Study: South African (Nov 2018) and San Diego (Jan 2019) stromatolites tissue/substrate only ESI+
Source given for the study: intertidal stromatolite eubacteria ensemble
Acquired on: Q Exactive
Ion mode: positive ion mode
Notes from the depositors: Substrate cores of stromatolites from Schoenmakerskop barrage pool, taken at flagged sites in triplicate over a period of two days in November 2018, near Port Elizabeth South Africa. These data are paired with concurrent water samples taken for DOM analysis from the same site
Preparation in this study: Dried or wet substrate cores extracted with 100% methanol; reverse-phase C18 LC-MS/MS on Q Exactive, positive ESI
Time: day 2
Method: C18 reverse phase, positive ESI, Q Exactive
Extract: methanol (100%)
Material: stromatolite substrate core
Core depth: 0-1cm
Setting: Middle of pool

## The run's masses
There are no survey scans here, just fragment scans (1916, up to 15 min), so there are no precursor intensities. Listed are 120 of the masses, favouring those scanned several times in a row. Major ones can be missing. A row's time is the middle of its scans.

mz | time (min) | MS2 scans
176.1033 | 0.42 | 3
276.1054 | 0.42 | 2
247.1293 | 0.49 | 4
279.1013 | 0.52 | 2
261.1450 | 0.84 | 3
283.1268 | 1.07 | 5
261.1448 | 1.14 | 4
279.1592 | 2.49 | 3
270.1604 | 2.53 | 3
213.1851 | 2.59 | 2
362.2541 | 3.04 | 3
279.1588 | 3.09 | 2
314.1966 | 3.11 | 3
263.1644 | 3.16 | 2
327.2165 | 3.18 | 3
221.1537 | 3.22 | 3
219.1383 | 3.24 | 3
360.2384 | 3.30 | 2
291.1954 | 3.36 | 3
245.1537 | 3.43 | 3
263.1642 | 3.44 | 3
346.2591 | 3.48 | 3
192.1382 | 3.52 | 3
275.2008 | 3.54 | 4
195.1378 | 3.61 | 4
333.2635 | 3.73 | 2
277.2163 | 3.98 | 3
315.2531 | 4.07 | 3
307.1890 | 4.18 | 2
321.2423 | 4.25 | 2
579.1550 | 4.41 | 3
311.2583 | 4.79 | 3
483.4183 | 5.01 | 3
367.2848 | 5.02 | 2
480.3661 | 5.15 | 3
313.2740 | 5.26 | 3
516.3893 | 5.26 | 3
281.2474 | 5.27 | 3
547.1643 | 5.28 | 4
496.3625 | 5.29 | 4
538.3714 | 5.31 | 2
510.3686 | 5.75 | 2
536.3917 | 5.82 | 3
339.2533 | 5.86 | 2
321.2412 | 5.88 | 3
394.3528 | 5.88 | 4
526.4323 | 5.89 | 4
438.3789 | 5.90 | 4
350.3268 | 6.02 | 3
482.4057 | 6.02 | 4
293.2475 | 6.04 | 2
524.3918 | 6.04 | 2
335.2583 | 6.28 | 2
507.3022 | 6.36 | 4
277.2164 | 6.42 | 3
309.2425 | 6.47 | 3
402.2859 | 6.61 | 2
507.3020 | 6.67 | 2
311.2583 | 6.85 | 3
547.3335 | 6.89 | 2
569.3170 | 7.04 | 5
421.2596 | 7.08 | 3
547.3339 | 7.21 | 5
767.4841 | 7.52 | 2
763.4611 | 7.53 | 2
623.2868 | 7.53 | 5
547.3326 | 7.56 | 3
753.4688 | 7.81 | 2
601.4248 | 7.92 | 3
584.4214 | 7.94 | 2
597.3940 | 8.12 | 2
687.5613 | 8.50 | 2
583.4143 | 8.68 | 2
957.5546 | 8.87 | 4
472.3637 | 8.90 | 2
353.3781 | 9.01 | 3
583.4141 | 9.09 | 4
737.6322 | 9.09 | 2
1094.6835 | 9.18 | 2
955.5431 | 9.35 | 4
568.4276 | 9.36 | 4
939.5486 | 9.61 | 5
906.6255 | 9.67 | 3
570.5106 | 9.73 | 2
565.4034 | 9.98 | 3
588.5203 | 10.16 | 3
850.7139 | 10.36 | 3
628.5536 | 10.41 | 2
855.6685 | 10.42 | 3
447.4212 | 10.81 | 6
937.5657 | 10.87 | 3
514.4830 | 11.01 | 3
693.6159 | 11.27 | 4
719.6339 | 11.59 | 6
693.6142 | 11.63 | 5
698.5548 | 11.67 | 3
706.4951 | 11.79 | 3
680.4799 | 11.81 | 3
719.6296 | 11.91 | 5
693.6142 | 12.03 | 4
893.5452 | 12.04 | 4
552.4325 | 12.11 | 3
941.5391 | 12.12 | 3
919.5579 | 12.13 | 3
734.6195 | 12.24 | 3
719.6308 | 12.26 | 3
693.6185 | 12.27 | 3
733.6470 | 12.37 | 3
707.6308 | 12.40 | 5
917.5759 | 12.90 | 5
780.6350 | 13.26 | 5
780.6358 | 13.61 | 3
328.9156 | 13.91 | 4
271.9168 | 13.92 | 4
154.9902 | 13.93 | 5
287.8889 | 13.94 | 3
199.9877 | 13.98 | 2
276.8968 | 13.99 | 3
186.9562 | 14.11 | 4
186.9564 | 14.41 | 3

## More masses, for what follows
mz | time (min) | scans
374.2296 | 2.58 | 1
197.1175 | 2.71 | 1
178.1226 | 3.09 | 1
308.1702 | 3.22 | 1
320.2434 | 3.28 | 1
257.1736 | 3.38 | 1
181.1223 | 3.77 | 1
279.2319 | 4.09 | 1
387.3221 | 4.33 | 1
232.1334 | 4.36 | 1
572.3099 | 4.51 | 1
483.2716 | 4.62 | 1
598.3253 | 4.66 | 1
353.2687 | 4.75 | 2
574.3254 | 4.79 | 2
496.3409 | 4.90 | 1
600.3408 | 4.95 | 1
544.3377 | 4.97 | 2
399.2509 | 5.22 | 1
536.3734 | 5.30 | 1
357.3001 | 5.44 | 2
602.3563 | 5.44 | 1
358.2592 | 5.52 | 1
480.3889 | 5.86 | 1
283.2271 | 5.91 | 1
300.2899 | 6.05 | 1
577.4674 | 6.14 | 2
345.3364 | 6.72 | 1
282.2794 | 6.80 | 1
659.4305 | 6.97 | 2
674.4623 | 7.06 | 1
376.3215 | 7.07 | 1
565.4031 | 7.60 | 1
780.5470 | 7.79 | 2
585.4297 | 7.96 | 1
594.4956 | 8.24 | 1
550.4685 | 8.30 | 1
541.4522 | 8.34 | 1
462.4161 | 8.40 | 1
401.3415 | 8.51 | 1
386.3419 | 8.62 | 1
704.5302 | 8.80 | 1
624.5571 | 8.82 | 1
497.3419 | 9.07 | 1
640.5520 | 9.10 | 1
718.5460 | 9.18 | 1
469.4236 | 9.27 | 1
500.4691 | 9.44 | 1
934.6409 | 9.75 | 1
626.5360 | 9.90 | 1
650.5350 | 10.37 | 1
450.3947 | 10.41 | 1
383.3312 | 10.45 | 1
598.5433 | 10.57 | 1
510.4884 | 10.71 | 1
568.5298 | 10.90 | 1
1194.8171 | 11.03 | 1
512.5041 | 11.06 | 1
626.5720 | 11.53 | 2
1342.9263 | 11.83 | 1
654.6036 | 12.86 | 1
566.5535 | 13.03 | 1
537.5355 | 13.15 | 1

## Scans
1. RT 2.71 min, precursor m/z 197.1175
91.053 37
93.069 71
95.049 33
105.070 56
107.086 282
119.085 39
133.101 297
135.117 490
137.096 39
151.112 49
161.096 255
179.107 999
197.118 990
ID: Level 2: Loliolide | C11H16O3 | [M+H]+ | CC1(C)CC(O)CC2(C)OC(=O)C=C12.
Peak assignments: 95.049: C6H7O+; 105.070: C8H9+; 107.086: C8H11+; 119.085: C9H11+; 133.101: C10H13+; 135.117: C10H15+; 137.096: C9H13O+; 151.112: C10H15O+; 161.096: C11H13O+; 179.107: C11H15O2+; 197.118: C11H17O3+ (precursor)

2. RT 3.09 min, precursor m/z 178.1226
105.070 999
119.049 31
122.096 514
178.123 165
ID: [M+H]+ of C11H15NO, probably N-Phenethylpropionamide, CCC(=O)NCCc1ccccc1.
Chance of each structure for C11H15NO [M+H]+: N-Phenethylpropionamide, CCC(=O)NCCc1ccccc1 0.77; none of these 0.23
Peak assignments: 105.070: C8H9+ (piece *CCc1ccccc1); 122.096: C8H12N+ (piece *NCCc1ccccc1); 178.123: C11H16NO+ (precursor)

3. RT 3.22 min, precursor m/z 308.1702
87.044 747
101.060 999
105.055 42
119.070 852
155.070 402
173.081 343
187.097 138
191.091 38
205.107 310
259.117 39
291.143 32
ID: [M+NH4]+ of C13H22O7; best candidate, uncertain: COC(=O)CC(C)OC(=O)CC(C)OC(=O)CC(C)O.
Chance of each structure for C13H22O7 [M+NH4]+: COC(=O)CC(C)OC(=O)CC(C)OC(=O)CC(C)O 0.51; none of these 0.49
Peak assignments: 87.044: C4H7O2+; 101.060: C5H9O2+; 105.055: C4H9O3+; 119.070: C5H11O3+; 155.070: C8H11O3+; 173.081: C8H13O4+; 187.097: C9H15O4+; 205.107: C9H17O5+

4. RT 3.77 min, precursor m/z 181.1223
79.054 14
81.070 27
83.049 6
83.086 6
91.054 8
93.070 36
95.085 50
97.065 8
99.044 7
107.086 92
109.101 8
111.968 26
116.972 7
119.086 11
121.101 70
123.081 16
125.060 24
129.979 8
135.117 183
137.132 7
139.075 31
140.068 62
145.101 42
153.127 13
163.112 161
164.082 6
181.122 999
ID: Neutral formula C11H16O2 ([M+H]+); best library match Dihydroactinidiolide, SMILES CC1(C)CCCC2(C)OC(=O)C=C12.
Peak assignments: 79.054: C6H7+; 81.070: C6H9+; 83.086: C6H11+; 91.054: C7H7+; 93.070: C7H9+; 95.085: C7H11+; 97.065: C6H9O+; 107.086: C8H11+; 109.101: C8H13+; 119.086: C9H11+; 123.081: C8H11O+; 125.060: C7H9O2+; 135.117: C10H15+; 137.132: C10H17+; 139.075: C8H11O2+; 145.101: C11H13+; 153.127: C10H17O+; 163.112: C11H15O+; 181.122: C11H17O2+ (precursor)

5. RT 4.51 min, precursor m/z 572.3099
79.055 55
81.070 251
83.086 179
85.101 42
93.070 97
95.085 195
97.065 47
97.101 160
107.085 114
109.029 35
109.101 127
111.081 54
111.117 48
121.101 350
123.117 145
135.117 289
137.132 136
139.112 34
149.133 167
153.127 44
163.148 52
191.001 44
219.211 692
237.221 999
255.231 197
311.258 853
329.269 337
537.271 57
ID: Likely the lipid SQMG 16:1 (C25H46O11S, [M+NH4]+).
Peak assignments: 79.055: C6H7+; 81.070: C6H9+; 83.086: C6H11+; 85.101: C6H13+; 93.070: C7H9+; 95.085: C7H11+; 97.065: C6H9O+; 97.101: C7H13+; 107.085: C8H11+; 109.101: C8H13+; 111.081: C7H11O+; 111.117: C8H15+; 123.117: C9H15+; 135.117: C10H15+; 137.132: C10H17+; 149.133: C11H17+; 153.127: C10H17O+; 163.148: C12H19+; 191.001: C6H7O5S+; 219.211: C16H27+; 237.221: C16H29O+; 255.231: C16H31O2+; 311.258: C19H35O3+; 329.269: C19H37O4+; 537.271: C25H45O10S+

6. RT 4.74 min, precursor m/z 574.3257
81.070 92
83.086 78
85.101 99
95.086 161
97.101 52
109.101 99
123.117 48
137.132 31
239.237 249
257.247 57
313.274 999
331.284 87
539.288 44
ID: A weak lead: SQMG 16:0, C25H48O11S, [M+NH4]+.
Peak assignments: 81.070: C6H9+; 83.086: C6H11+; 85.101: C6H13+; 95.086: C7H11+; 97.101: C7H13+; 109.101: C8H13+; 123.117: C9H15+; 239.237: C16H31O+; 257.247: C16H33O2+; 313.274: C19H37O3+; 331.284: C19H39O4+; 539.288: C25H47O10S+

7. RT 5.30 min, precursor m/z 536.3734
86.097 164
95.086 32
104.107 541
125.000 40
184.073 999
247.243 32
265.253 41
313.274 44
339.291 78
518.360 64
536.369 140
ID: LPC 19:1, C27H54NO7P, [M+H]+; lysophosphatidylcholine by its class-specific fragments.
Peak assignments: 86.097: C5H12N+; 104.107: C5H14NO+; 125.000: C2H6O4P+; 184.073: C5H15NO4P+; 265.253: C18H33O+; 313.274: C19H37O3+; 339.291: C21H39O3+; 518.360: C27H53NO6P+; 536.369: C27H55NO7P+ (precursor)

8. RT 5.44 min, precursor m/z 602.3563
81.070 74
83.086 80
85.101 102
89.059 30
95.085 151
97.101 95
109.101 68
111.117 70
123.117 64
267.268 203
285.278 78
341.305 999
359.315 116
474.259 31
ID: A weak lead: SQMG 18:0, C27H52O11S, [M+NH4]+.
Peak assignments: 81.070: C6H9+; 83.086: C6H11+; 85.101: C6H13+; 95.085: C7H11+; 97.101: C7H13+; 109.101: C8H13+; 111.117: C8H15+; 123.117: C9H15+; 267.268: C18H35O+; 285.278: C18H37O2+; 341.305: C21H41O3+; 359.315: C21H43O4+

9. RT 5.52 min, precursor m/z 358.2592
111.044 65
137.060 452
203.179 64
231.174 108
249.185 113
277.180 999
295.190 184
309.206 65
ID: [M+NH4]+ of C19H32O5; a weak lead is COC(=O)CCCCCCCCCCC1(OC)OC(=O)C(C)=C1C or something close to it.
Chance of each structure for C19H32O5 [M+NH4]+: COC(=O)CCCCCCCCCCC1(OC)OC(=O)C(C)=C1C 0.36; COC1(OC)CC(=O)C(CCCCCCCCCCO)=C(C)C1=O 0.04; none of these 0.60
Peak assignments: 111.044: C6H7O2+; 137.060: C8H9O2+; 231.174: C16H23O+; 249.185: C16H25O2+; 277.180: C17H25O3+; 295.190: C17H27O4+; 309.206: C18H29O4+

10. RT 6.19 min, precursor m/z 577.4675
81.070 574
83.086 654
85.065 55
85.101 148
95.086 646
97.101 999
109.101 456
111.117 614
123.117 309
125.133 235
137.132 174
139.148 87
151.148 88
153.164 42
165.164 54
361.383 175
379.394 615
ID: Level 3: C32H64O8 | [M+H]+ | CC(O)CCCCCCCCCCCCCCCCCCCCCC(O)CCOC1OC(CO)C(O)C(O)C1O or isomer Chain isomers are possible.
Peak assignments: 95.086: C7H11+; 97.101: C7H13+; 109.101: C8H13+; 111.117: C8H15+; 123.117: C9H15+; 125.133: C9H17+; 137.132: C10H17+; 139.148: C10H19+; 151.148: C11H19+; 153.164: C11H21+; 165.164: C12H21+; 379.394: C26H51O+

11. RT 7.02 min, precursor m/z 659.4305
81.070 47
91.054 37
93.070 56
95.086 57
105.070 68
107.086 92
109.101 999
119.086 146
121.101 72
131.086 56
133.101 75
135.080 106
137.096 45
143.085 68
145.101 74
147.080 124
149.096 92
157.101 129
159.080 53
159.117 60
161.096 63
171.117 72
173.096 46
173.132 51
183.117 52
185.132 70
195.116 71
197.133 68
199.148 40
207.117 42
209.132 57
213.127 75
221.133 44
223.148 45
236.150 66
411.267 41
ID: Fucoxanthin, C42H58O6, [M+H]+, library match (level 2). SMILES CC(=O)OC1CC(C)(C)C(=C=CC(C)=CC=CC(C)=CC=CC=C(C)C=CC=C(C)C(=O)CC23OC2(C)CC(O)CC3(C)C)C(C)(O)C1.
Peak assignments: 81.070: C6H9+; 93.070: C7H9+; 95.086: C7H11+; 105.070: C8H9+; 107.086: C8H11+; 109.101: C8H13+; 119.086: C9H11+; 131.086: C10H11+; 133.101: C10H13+; 135.080: C9H11O+; 137.096: C9H13O+; 143.085: C11H11+; 145.101: C11H13+; 147.080: C10H11O+; 149.096: C10H13O+; 157.101: C12H13+; 159.080: C11H11O+; 159.117: C12H15+; 161.096: C11H13O+; 171.117: C13H15+; 173.096: C12H13O+; 173.132: C13H17+; 183.117: C14H15+; 185.132: C14H17+; 195.116: C15H15+; 197.133: C15H17+; 199.148: C15H19+; 207.117: C16H15+; 209.132: C16H17+; 213.127: C15H17O+; 221.133: C17H17+; 223.148: C17H19+; 411.267: C30H35O+

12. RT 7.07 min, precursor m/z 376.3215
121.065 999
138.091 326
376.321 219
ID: [M+H]+ of C24H41NO2; probably N-[2-(4-hydroxyphenyl)ethyl]hexadecanamide, CCCCCCCCCCCCCCCC(=O)NCCc1ccc(O)cc1 or a near isomer.
Chance of each structure for C24H41NO2 [M+H]+: N-[2-(4-hydroxyphenyl)ethyl]hexadecanamide, CCCCCCCCCCCCCCCC(=O)NCCc1ccc(O)cc1 0.49; none of these 0.51
Peak assignments: 121.065: C8H9O+; 138.091: C8H12NO+; 376.321: C24H42NO2+ (precursor)

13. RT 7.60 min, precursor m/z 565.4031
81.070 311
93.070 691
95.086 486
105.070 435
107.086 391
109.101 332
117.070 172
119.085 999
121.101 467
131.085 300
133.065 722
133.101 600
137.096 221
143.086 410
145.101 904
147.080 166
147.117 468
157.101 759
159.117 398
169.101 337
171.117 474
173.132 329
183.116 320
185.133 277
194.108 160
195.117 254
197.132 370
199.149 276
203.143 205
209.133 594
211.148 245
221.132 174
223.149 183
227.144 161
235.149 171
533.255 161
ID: [M+H]+ of C40H52O2; a weak lead is CC(C#CC1=C(C)CC(O)CC1(C)C)=CC=CC(C)=CC=CC=C(C)C=CC=C(C)C#CC1C(C)=CC(O)CC1(C)C or something close to it.
Chance of each structure: violaxanthin, CC(C=CC=C(C)C=CC12OC1(C)CC(O)CC2(C)C)=CC=CC=C(C)C=CC=C(C)C=CC12OC1(C)CC(O)CC2(C)C as [M+H-2H2O]+ 0.05; CC(C#CC1=C(C)CC(O)CC1(C)C)=CC=CC(C)=CC=CC=C(C)C=CC=C(C)C#CC1C(C)=CC(O)CC1(C)C as [M+H]+ 0.05; none of these 0.90
Peak assignments: 81.070: C6H9+; 93.070: C7H9+; 95.086: C7H11+; 105.070: C8H9+; 107.086: C8H11+; 109.101: C8H13+; 117.070: C9H9+; 119.085: C9H11+; 131.085: C10H11+; 133.065: C9H9O+; 133.101: C10H13+; 137.096: C9H13O+; 143.086: C11H11+; 145.101: C11H13+; 147.080: C10H11O+; 147.117: C11H15+; 157.101: C12H13+; 159.117: C12H15+; 169.101: C13H13+; 171.117: C13H15+; 173.132: C13H17+; 183.116: C14H15+; 185.133: C14H17+; 194.108: C15H14+•; 195.117: C15H15+; 197.132: C15H17+; 199.149: C15H19+; 203.143: C14H19O+; 209.133: C16H17+; 211.148: C16H19+; 221.132: C17H17+; 223.149: C17H19+; 227.144: C16H19O+; 235.149: C18H19+

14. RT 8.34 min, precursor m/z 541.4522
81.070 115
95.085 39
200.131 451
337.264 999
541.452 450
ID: [M+H]+ of C38H56N2; best candidate, uncertain: Sandacrabin A, CC(C)=CCCC(C)=CCCC(C)=CCn1c(C=C(C)CCC=C(C)CCC=C(C)C)nc2cc(C)c(C)cc21.
Chance of each structure for C38H56N2 [M+H]+: Sandacrabin A, CC(C)=CCCC(C)=CCCC(C)=CCn1c(C=C(C)CCC=C(C)CCC=C(C)C)nc2cc(C)c(C)cc21 0.67; none of these 0.33
Peak assignments: 81.070: C6H9+; 200.131: C13H16N2+•; 337.264: C23H33N2+; 541.452: C38H57N2+ (precursor)

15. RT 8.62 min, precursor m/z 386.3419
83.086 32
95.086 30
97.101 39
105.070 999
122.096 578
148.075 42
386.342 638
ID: A weak lead: FA 18:1 amide of phenethylamine, C26H43NO, [M+H]+.
Peak assignments: 105.070: C8H9+; 122.096: C8H12N+; 148.075: C9H10NO+; 386.342: C26H44NO+ (precursor)

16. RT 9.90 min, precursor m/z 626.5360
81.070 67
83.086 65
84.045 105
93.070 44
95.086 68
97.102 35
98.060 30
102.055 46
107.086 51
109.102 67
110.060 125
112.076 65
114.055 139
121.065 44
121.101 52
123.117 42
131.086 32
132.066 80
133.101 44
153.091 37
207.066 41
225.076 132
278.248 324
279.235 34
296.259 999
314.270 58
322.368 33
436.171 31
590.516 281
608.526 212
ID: A weak lead: Cer 37:2;O5, C37H71NO6, [M+H]+.
Peak assignments: 81.070: C6H9+; 83.086: C6H11+; 84.045: C4H6NO+; 93.070: C7H9+; 95.086: C7H11+; 102.055: C4H8NO2+; 107.086: C8H11+; 109.102: C8H13+; 110.060: C6H8NO+; 112.076: C6H10NO+; 114.055: C5H8NO2+; 121.065: C8H9O+; 123.117: C9H15+; 132.066: C5H10NO3+; 133.101: C10H13+; 207.066: C11H11O4+; 225.076: C11H13O5+; 278.248: C18H32NO+; 296.259: C18H34NO2+; 314.270: C18H36NO3+; 590.516: C37H68NO4+; 608.526: C37H70NO5+

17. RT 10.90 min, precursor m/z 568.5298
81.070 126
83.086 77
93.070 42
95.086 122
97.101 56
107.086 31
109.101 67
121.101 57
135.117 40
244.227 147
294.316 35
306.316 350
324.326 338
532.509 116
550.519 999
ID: A weak lead: Cer 35:1;O3, C35H69NO4, [M+H]+.
Peak assignments: 81.070: C6H9+; 83.086: C6H11+; 93.070: C7H9+; 95.086: C7H11+; 97.101: C7H13+; 109.101: C8H13+; 135.117: C10H15+; 244.227: C14H30NO2+; 306.316: C21H40N+; 324.326: C21H42NO+; 532.509: C35H66NO2+; 550.519: C35H68NO3+

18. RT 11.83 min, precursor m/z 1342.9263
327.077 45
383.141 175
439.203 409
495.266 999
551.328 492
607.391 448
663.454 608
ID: [2M+NH4]+ of C42H63O4P, probably Tris(2,4-di-tert-butylphenyl)phosphate, CC(C)(C)c1ccc(OP(=O)(Oc2ccc(C(C)(C)C)cc2C(C)(C)C)Oc2ccc(C(C)(C)C)cc2C(C)(C)C)c(C(C)(C)C)c1. This ion alone may not settle the call.
Peak assignments: 383.141: C22H24O4P+; 439.203: C26H32O4P+

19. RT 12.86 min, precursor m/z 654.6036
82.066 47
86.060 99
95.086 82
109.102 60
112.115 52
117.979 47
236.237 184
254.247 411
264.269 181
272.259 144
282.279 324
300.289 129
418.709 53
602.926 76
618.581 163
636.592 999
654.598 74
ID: A weak lead: Cer 40:1;O4, C40H79NO5, [M+H]+.
Peak assignments: 82.066: C5H8N+; 86.060: C4H8NO+; 95.086: C7H11+; 109.102: C8H13+; 236.237: C16H30N+; 254.247: C16H32NO+; 264.269: C18H34N+; 272.259: C16H34NO2+; 282.279: C18H36NO+; 300.289: C18H38NO2+; 618.581: C40H76NO3+; 636.592: C40H78NO4+; 654.598: C40H80NO5+ (precursor)

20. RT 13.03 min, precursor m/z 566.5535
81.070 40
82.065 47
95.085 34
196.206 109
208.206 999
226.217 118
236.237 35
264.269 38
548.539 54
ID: A weak lead: Cer 36:1;O2, C36H71NO3, [M+H]+.
Peak assignments: 82.065: C5H8N+; 196.206: C13H26N+; 208.206: C14H26N+; 226.217: C14H28NO+; 548.539: C36H70NO2+

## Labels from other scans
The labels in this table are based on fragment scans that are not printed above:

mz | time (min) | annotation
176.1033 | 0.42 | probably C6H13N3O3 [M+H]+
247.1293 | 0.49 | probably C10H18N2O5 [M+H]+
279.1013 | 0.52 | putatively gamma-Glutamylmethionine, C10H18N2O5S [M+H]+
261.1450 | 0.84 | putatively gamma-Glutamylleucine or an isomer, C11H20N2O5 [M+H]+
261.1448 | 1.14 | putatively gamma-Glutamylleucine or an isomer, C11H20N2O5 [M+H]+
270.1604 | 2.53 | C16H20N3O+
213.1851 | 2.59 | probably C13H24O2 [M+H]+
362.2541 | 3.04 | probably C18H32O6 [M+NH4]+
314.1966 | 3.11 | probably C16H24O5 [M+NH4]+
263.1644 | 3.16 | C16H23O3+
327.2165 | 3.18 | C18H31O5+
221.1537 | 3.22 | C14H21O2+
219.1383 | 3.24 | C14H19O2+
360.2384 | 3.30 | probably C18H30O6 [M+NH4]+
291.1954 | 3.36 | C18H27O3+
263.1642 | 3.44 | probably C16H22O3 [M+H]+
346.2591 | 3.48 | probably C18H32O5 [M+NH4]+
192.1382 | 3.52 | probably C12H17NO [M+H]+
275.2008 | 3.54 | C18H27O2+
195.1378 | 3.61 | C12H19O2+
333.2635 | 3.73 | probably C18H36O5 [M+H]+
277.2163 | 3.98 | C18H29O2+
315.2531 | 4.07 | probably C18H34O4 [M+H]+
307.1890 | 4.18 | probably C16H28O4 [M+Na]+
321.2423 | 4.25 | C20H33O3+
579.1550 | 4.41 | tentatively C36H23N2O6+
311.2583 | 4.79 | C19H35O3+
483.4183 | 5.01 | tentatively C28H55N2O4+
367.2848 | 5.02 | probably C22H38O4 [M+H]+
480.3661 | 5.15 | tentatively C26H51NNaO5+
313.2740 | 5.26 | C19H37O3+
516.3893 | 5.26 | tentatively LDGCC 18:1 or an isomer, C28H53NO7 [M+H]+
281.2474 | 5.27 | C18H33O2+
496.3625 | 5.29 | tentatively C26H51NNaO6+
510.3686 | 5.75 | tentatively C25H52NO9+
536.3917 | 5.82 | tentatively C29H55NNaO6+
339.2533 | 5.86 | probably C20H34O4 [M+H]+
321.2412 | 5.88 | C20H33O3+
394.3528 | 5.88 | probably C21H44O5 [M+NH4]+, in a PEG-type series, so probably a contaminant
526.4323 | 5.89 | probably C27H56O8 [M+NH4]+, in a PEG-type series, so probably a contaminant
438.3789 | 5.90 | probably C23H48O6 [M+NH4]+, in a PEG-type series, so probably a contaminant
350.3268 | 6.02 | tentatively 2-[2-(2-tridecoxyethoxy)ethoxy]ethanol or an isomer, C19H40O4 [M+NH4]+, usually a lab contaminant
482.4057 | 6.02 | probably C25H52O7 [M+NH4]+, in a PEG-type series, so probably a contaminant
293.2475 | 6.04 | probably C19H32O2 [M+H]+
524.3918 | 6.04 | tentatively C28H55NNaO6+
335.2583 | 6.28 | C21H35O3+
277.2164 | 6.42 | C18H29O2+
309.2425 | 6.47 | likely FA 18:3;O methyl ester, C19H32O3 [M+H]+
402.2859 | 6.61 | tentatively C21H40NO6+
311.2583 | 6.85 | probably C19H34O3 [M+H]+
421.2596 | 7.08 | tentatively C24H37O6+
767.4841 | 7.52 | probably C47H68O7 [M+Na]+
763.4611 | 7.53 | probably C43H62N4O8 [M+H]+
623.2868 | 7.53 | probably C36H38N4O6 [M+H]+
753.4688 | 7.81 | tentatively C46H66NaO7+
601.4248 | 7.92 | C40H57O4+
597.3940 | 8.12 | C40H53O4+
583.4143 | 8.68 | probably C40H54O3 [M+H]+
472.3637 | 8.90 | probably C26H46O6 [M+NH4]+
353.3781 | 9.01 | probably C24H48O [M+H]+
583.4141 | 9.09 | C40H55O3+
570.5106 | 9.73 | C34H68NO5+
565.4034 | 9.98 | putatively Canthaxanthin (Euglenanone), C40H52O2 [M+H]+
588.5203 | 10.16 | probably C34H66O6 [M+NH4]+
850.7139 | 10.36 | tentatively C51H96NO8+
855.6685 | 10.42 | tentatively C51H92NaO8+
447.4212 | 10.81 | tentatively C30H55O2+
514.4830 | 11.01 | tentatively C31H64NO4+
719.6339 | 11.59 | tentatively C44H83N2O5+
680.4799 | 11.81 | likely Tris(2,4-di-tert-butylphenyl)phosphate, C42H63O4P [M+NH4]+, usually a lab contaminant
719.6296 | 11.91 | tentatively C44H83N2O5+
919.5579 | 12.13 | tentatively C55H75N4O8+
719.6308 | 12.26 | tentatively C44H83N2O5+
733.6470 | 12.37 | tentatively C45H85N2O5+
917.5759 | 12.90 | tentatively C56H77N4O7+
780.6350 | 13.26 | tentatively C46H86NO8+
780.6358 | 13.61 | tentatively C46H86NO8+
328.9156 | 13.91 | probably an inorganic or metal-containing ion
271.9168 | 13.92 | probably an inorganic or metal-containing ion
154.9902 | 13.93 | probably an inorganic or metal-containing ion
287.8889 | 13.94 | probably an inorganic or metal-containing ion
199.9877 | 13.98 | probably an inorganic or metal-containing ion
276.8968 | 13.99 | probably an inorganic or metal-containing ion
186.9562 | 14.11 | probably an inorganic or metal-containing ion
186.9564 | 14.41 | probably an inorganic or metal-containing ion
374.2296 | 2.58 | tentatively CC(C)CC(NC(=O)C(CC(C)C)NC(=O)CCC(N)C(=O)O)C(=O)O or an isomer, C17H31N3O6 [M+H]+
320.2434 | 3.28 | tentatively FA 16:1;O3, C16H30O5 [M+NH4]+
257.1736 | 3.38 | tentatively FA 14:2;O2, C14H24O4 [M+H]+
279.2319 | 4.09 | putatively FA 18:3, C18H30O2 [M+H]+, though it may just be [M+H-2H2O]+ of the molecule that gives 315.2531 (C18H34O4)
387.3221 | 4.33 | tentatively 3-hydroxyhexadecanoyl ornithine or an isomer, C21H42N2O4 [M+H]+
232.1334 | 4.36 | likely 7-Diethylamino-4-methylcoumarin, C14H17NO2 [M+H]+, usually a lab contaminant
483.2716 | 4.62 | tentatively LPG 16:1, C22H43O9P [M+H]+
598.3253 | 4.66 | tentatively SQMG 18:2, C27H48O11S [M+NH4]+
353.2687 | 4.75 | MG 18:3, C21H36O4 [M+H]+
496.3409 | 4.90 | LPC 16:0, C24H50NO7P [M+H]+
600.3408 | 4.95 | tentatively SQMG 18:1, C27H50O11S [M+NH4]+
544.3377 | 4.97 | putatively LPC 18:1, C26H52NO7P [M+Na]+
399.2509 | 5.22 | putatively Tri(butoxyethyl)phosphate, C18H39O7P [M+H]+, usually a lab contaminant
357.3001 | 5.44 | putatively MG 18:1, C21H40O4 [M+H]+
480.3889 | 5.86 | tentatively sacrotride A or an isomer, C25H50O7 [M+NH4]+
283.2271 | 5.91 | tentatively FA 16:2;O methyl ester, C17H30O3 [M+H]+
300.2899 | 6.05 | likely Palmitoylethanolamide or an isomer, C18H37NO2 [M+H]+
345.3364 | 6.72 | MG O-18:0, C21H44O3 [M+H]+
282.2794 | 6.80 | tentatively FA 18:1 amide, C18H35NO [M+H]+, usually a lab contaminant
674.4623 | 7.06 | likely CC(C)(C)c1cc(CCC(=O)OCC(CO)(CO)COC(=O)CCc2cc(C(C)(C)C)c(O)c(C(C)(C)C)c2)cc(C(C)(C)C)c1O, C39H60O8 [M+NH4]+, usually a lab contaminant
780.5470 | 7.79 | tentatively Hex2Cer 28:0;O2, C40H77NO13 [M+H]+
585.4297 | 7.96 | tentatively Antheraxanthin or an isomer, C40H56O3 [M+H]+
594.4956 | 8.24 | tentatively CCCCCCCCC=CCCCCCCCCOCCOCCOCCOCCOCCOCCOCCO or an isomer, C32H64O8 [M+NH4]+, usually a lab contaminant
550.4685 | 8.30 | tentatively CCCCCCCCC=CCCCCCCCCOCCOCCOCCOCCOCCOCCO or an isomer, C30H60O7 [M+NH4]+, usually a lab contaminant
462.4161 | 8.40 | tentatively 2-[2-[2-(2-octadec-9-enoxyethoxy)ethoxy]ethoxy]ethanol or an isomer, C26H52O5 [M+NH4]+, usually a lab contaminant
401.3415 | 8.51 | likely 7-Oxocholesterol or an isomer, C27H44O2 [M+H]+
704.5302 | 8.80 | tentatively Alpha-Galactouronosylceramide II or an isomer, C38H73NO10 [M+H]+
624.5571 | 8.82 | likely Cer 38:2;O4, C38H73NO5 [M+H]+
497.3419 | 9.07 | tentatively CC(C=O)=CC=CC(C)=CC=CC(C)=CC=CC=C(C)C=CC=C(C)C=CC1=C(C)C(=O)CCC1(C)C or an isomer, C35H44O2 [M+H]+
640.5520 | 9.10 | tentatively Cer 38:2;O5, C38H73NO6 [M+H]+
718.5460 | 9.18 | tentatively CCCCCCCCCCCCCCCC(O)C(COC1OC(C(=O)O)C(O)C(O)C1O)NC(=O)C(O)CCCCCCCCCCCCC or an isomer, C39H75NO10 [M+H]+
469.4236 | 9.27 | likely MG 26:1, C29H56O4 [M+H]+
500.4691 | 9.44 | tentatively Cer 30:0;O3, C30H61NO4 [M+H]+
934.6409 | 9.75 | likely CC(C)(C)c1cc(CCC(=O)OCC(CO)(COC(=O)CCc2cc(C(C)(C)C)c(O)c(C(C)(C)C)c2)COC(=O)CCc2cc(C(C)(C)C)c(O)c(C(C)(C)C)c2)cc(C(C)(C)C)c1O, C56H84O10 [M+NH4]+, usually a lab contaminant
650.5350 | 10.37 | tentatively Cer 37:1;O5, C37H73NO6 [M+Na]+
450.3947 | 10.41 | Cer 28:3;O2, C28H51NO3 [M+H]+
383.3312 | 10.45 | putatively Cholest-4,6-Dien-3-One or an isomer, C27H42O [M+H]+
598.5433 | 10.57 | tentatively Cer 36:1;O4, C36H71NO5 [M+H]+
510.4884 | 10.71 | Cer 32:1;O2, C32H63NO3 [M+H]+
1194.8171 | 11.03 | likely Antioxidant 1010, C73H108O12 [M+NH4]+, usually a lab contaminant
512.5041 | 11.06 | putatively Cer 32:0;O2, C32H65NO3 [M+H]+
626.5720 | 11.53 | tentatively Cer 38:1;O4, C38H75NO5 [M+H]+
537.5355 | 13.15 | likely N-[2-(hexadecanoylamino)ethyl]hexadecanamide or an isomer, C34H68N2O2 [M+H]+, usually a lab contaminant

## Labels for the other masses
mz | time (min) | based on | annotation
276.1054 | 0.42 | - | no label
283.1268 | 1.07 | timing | probably [M+Na]+ of the molecule that gives 261.1448 (putatively gamma-Glutamylleucine or an isomer)
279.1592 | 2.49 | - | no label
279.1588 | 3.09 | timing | probably [M+H-H2O]+ of the molecule that gives 314.1966 (C16H24O5)
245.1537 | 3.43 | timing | probably [M+H-H2O]+ of the molecule that gives 263.1642 (C16H22O3)
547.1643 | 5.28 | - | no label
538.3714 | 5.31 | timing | probably [M+Na]+ of the molecule that gives 516.3893 (tentatively LDGCC 18:1 or an isomer)
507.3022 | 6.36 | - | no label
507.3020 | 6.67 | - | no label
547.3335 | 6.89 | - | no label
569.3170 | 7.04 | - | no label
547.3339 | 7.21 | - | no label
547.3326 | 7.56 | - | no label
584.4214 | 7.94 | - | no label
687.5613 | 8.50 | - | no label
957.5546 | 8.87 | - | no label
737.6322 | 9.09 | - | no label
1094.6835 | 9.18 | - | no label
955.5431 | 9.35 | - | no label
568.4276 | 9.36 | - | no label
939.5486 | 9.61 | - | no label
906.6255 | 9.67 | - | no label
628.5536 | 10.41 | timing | probably [M+H]+ of the molecule that gives 650.5350 (tentatively Cer 37:1;O5)
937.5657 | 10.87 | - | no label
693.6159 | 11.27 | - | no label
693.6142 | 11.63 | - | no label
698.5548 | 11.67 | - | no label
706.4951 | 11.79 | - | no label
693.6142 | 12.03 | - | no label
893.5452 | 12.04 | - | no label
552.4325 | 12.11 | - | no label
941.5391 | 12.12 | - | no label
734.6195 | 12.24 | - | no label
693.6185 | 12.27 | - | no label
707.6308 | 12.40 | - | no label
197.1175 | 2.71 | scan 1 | putatively Loliolide, C11H16O3 [M+H]+
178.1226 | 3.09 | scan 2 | likely N-Phenethylpropionamide, C11H15NO [M+H]+
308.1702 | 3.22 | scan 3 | tentatively COC(=O)CC(C)OC(=O)CC(C)OC(=O)CC(C)O, C13H22O7 [M+NH4]+
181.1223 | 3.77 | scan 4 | putatively Dihydroactinidiolide, C11H16O2 [M+H]+
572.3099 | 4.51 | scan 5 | likely SQMG 16:1, C25H46O11S [M+NH4]+
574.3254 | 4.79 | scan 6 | tentatively SQMG 16:0, C25H48O11S [M+NH4]+
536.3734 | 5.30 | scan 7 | LPC 19:1, C27H54NO7P [M+H]+
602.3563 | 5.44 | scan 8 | tentatively SQMG 18:0, C27H52O11S [M+NH4]+
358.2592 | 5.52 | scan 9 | tentatively COC(=O)CCCCCCCCCCC1(OC)OC(=O)C(C)=C1C or an isomer, C19H32O5 [M+NH4]+
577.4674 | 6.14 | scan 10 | tentatively CC(O)CCCCCCCCCCCCCCCCCCCCCC(O)CCOC1OC(CO)C(O)C(O)C1O or an isomer, C32H64O8 [M+H]+
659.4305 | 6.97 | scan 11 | putatively Fucoxanthin, C42H58O6 [M+H]+
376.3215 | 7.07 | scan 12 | likely N-[2-(4-hydroxyphenyl)ethyl]hexadecanamide or an isomer, C24H41NO2 [M+H]+
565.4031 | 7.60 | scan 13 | tentatively CC(C#CC1=C(C)CC(O)CC1(C)C)=CC=CC(C)=CC=CC=C(C)C=CC=C(C)C#CC1C(C)=CC(O)CC1(C)C or an isomer, C40H52O2 [M+H]+
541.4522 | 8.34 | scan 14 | tentatively Sandacrabin A, C38H56N2 [M+H]+
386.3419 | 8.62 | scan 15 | tentatively FA 18:1 amide of phenethylamine, C26H43NO [M+H]+
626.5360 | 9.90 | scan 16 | tentatively Cer 37:2;O5, C37H71NO6 [M+H]+
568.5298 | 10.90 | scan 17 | tentatively Cer 35:1;O3, C35H69NO4 [M+H]+
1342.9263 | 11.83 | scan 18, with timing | probably [2M+NH4]+ of the molecule that gives 680.4799 (likely Tris(2,4-di-tert-butylphenyl)phosphate), usually a lab contaminant
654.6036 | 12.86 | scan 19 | tentatively Cer 40:1;O4, C40H79NO5 [M+H]+
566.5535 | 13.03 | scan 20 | tentatively Cer 36:1;O2, C36H71NO3 [M+H]+

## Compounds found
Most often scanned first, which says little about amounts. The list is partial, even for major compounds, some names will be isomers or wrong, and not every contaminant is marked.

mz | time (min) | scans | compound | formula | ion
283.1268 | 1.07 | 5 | putatively gamma-Glutamylleucine or an isomer | C11H20N2O5 | probably [M+Na]+
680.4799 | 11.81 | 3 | likely Tris(2,4-di-tert-butylphenyl)phosphate, usually a lab contaminant | C42H63O4P | [M+NH4]+
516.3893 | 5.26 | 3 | tentatively LDGCC 18:1 or an isomer | C28H53NO7 | [M+H]+
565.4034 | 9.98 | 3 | putatively Canthaxanthin (Euglenanone) | C40H52O2 | [M+H]+
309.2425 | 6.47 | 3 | likely FA 18:3;O methyl ester | C19H32O3 | [M+H]+
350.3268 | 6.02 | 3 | tentatively 2-[2-(2-tridecoxyethoxy)ethoxy]ethanol or an isomer, usually a lab contaminant | C19H40O4 | [M+NH4]+
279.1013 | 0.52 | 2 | putatively gamma-Glutamylmethionine | C10H18N2O5S | [M+H]+
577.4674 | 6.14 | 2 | tentatively CC(O)CCCCCCCCCCCCCCCCCCCCCC(O)CCOC1OC(CO)C(O)C(O)C1O or an isomer | C32H64O8 | [M+H]+
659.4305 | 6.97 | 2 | putatively Fucoxanthin | C42H58O6 | [M+H]+
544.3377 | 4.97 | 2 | putatively LPC 18:1 | C26H52NO7P | [M+Na]+
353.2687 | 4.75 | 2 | MG 18:3 | C21H36O4 | [M+H]+
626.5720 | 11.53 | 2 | tentatively Cer 38:1;O4 | C38H75NO5 | [M+H]+
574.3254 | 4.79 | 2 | tentatively SQMG 16:0 | C25H48O11S | [M+NH4]+
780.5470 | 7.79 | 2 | tentatively Hex2Cer 28:0;O2 | C40H77NO13 | [M+H]+
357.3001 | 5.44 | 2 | putatively MG 18:1 | C21H40O4 | [M+H]+
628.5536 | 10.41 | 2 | tentatively Cer 37:1;O5 | C37H73NO6 | probably [M+H]+
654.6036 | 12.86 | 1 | tentatively Cer 40:1;O4 | C40H79NO5 | [M+H]+
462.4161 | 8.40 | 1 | tentatively 2-[2-[2-(2-octadec-9-enoxyethoxy)ethoxy]ethoxy]ethanol or an isomer, usually a lab contaminant | C26H52O5 | [M+NH4]+
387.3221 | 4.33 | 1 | tentatively 3-hydroxyhexadecanoyl ornithine or an isomer | C21H42N2O4 | [M+H]+
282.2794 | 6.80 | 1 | tentatively FA 18:1 amide, usually a lab contaminant | C18H35NO | [M+H]+
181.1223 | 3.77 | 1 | putatively Dihydroactinidiolide | C11H16O2 | [M+H]+
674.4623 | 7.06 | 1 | likely CC(C)(C)c1cc(CCC(=O)OCC(CO)(CO)COC(=O)CCc2cc(C(C)(C)C)c(O)c(C(C)(C)C)c2)cc(C(C)(C)C)c1O, usually a lab contaminant | C39H60O8 | [M+NH4]+
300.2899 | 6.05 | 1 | likely Palmitoylethanolamide or an isomer | C18H37NO2 | [M+H]+
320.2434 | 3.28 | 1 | tentatively FA 16:1;O3 | C16H30O5 | [M+NH4]+
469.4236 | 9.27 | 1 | likely MG 26:1 | C29H56O4 | [M+H]+
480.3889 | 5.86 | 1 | tentatively sacrotride A or an isomer | C25H50O7 | [M+NH4]+
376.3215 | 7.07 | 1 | likely N-[2-(4-hydroxyphenyl)ethyl]hexadecanamide or an isomer | C24H41NO2 | [M+H]+
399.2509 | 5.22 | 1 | putatively Tri(butoxyethyl)phosphate, usually a lab contaminant | C18H39O7P | [M+H]+
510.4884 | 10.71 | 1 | Cer 32:1;O2 | C32H63NO3 | [M+H]+
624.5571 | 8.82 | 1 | likely Cer 38:2;O4 | C38H73NO5 | [M+H]+
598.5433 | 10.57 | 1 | tentatively Cer 36:1;O4 | C36H71NO5 | [M+H]+
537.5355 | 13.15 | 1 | likely N-[2-(hexadecanoylamino)ethyl]hexadecanamide or an isomer, usually a lab contaminant | C34H68N2O2 | [M+H]+
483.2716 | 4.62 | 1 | tentatively LPG 16:1 | C22H43O9P | [M+H]+
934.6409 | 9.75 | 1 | likely CC(C)(C)c1cc(CCC(=O)OCC(CO)(COC(=O)CCc2cc(C(C)(C)C)c(O)c(C(C)(C)C)c2)COC(=O)CCc2cc(C(C)(C)C)c(O)c(C(C)(C)C)c2)cc(C(C)(C)C)c1O, usually a lab contaminant | C56H84O10 | [M+NH4]+
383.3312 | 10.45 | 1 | putatively Cholest-4,6-Dien-3-One or an isomer | C27H42O | [M+H]+
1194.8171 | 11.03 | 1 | likely Antioxidant 1010, usually a lab contaminant | C73H108O12 | [M+NH4]+
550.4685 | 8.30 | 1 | tentatively CCCCCCCCC=CCCCCCCCCOCCOCCOCCOCCOCCOCCO or an isomer, usually a lab contaminant | C30H60O7 | [M+NH4]+
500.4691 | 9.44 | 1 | tentatively Cer 30:0;O3 | C30H61NO4 | [M+H]+
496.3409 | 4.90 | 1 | LPC 16:0 | C24H50NO7P | [M+H]+
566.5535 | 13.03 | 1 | tentatively Cer 36:1;O2 | C36H71NO3 | [M+H]+
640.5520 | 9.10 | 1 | tentatively Cer 38:2;O5 | C38H73NO6 | [M+H]+
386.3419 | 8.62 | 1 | tentatively FA 18:1 amide of phenethylamine | C26H43NO | [M+H]+
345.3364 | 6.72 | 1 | MG O-18:0 | C21H44O3 | [M+H]+
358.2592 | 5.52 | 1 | tentatively COC(=O)CCCCCCCCCCC1(OC)OC(=O)C(C)=C1C or an isomer | C19H32O5 | [M+NH4]+
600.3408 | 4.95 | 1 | tentatively SQMG 18:1 | C27H50O11S | [M+NH4]+
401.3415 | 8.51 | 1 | likely 7-Oxocholesterol or an isomer | C27H44O2 | [M+H]+
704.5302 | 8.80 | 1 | tentatively Alpha-Galactouronosylceramide II or an isomer | C38H73NO10 | [M+H]+
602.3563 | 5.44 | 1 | tentatively SQMG 18:0 | C27H52O11S | [M+NH4]+
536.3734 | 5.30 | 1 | LPC 19:1 | C27H54NO7P | [M+H]+
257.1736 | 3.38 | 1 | tentatively FA 14:2;O2 | C14H24O4 | [M+H]+
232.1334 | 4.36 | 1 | likely 7-Diethylamino-4-methylcoumarin, usually a lab contaminant | C14H17NO2 | [M+H]+
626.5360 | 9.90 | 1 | tentatively Cer 37:2;O5 | C37H71NO6 | [M+H]+
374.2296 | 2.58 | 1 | tentatively CC(C)CC(NC(=O)C(CC(C)C)NC(=O)CCC(N)C(=O)O)C(=O)O or an isomer | C17H31N3O6 | [M+H]+
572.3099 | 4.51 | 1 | likely SQMG 16:1 | C25H46O11S | [M+NH4]+
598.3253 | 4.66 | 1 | tentatively SQMG 18:2 | C27H48O11S | [M+NH4]+
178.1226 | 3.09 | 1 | likely N-Phenethylpropionamide | C11H15NO | [M+H]+
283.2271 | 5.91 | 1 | tentatively FA 16:2;O methyl ester | C17H30O3 | [M+H]+
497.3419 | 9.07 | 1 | tentatively CC(C=O)=CC=CC(C)=CC=CC(C)=CC=CC=C(C)C=CC=C(C)C=CC1=C(C)C(=O)CCC1(C)C or an isomer | C35H44O2 | [M+H]+
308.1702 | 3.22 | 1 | tentatively COC(=O)CC(C)OC(=O)CC(C)OC(=O)CC(C)O | C13H22O7 | [M+NH4]+
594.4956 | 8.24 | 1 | tentatively CCCCCCCCC=CCCCCCCCCOCCOCCOCCOCCOCCOCCOCCO or an isomer, usually a lab contaminant | C32H64O8 | [M+NH4]+
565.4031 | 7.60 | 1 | tentatively CC(C#CC1=C(C)CC(O)CC1(C)C)=CC=CC(C)=CC=CC=C(C)C=CC=C(C)C#CC1C(C)=CC(O)CC1(C)C or an isomer | C40H52O2 | [M+H]+
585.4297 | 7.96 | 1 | tentatively Antheraxanthin or an isomer | C40H56O3 | [M+H]+
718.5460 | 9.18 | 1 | tentatively CCCCCCCCCCCCCCCC(O)C(COC1OC(C(=O)O)C(O)C(O)C1O)NC(=O)C(O)CCCCCCCCCCCCC or an isomer | C39H75NO10 | [M+H]+
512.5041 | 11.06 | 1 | putatively Cer 32:0;O2 | C32H65NO3 | [M+H]+
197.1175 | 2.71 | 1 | putatively Loliolide | C11H16O3 | [M+H]+
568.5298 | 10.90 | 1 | tentatively Cer 35:1;O3 | C35H69NO4 | [M+H]+
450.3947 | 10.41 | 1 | Cer 28:3;O2 | C28H51NO3 | [M+H]+
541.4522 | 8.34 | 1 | tentatively Sandacrabin A | C38H56N2 | [M+H]+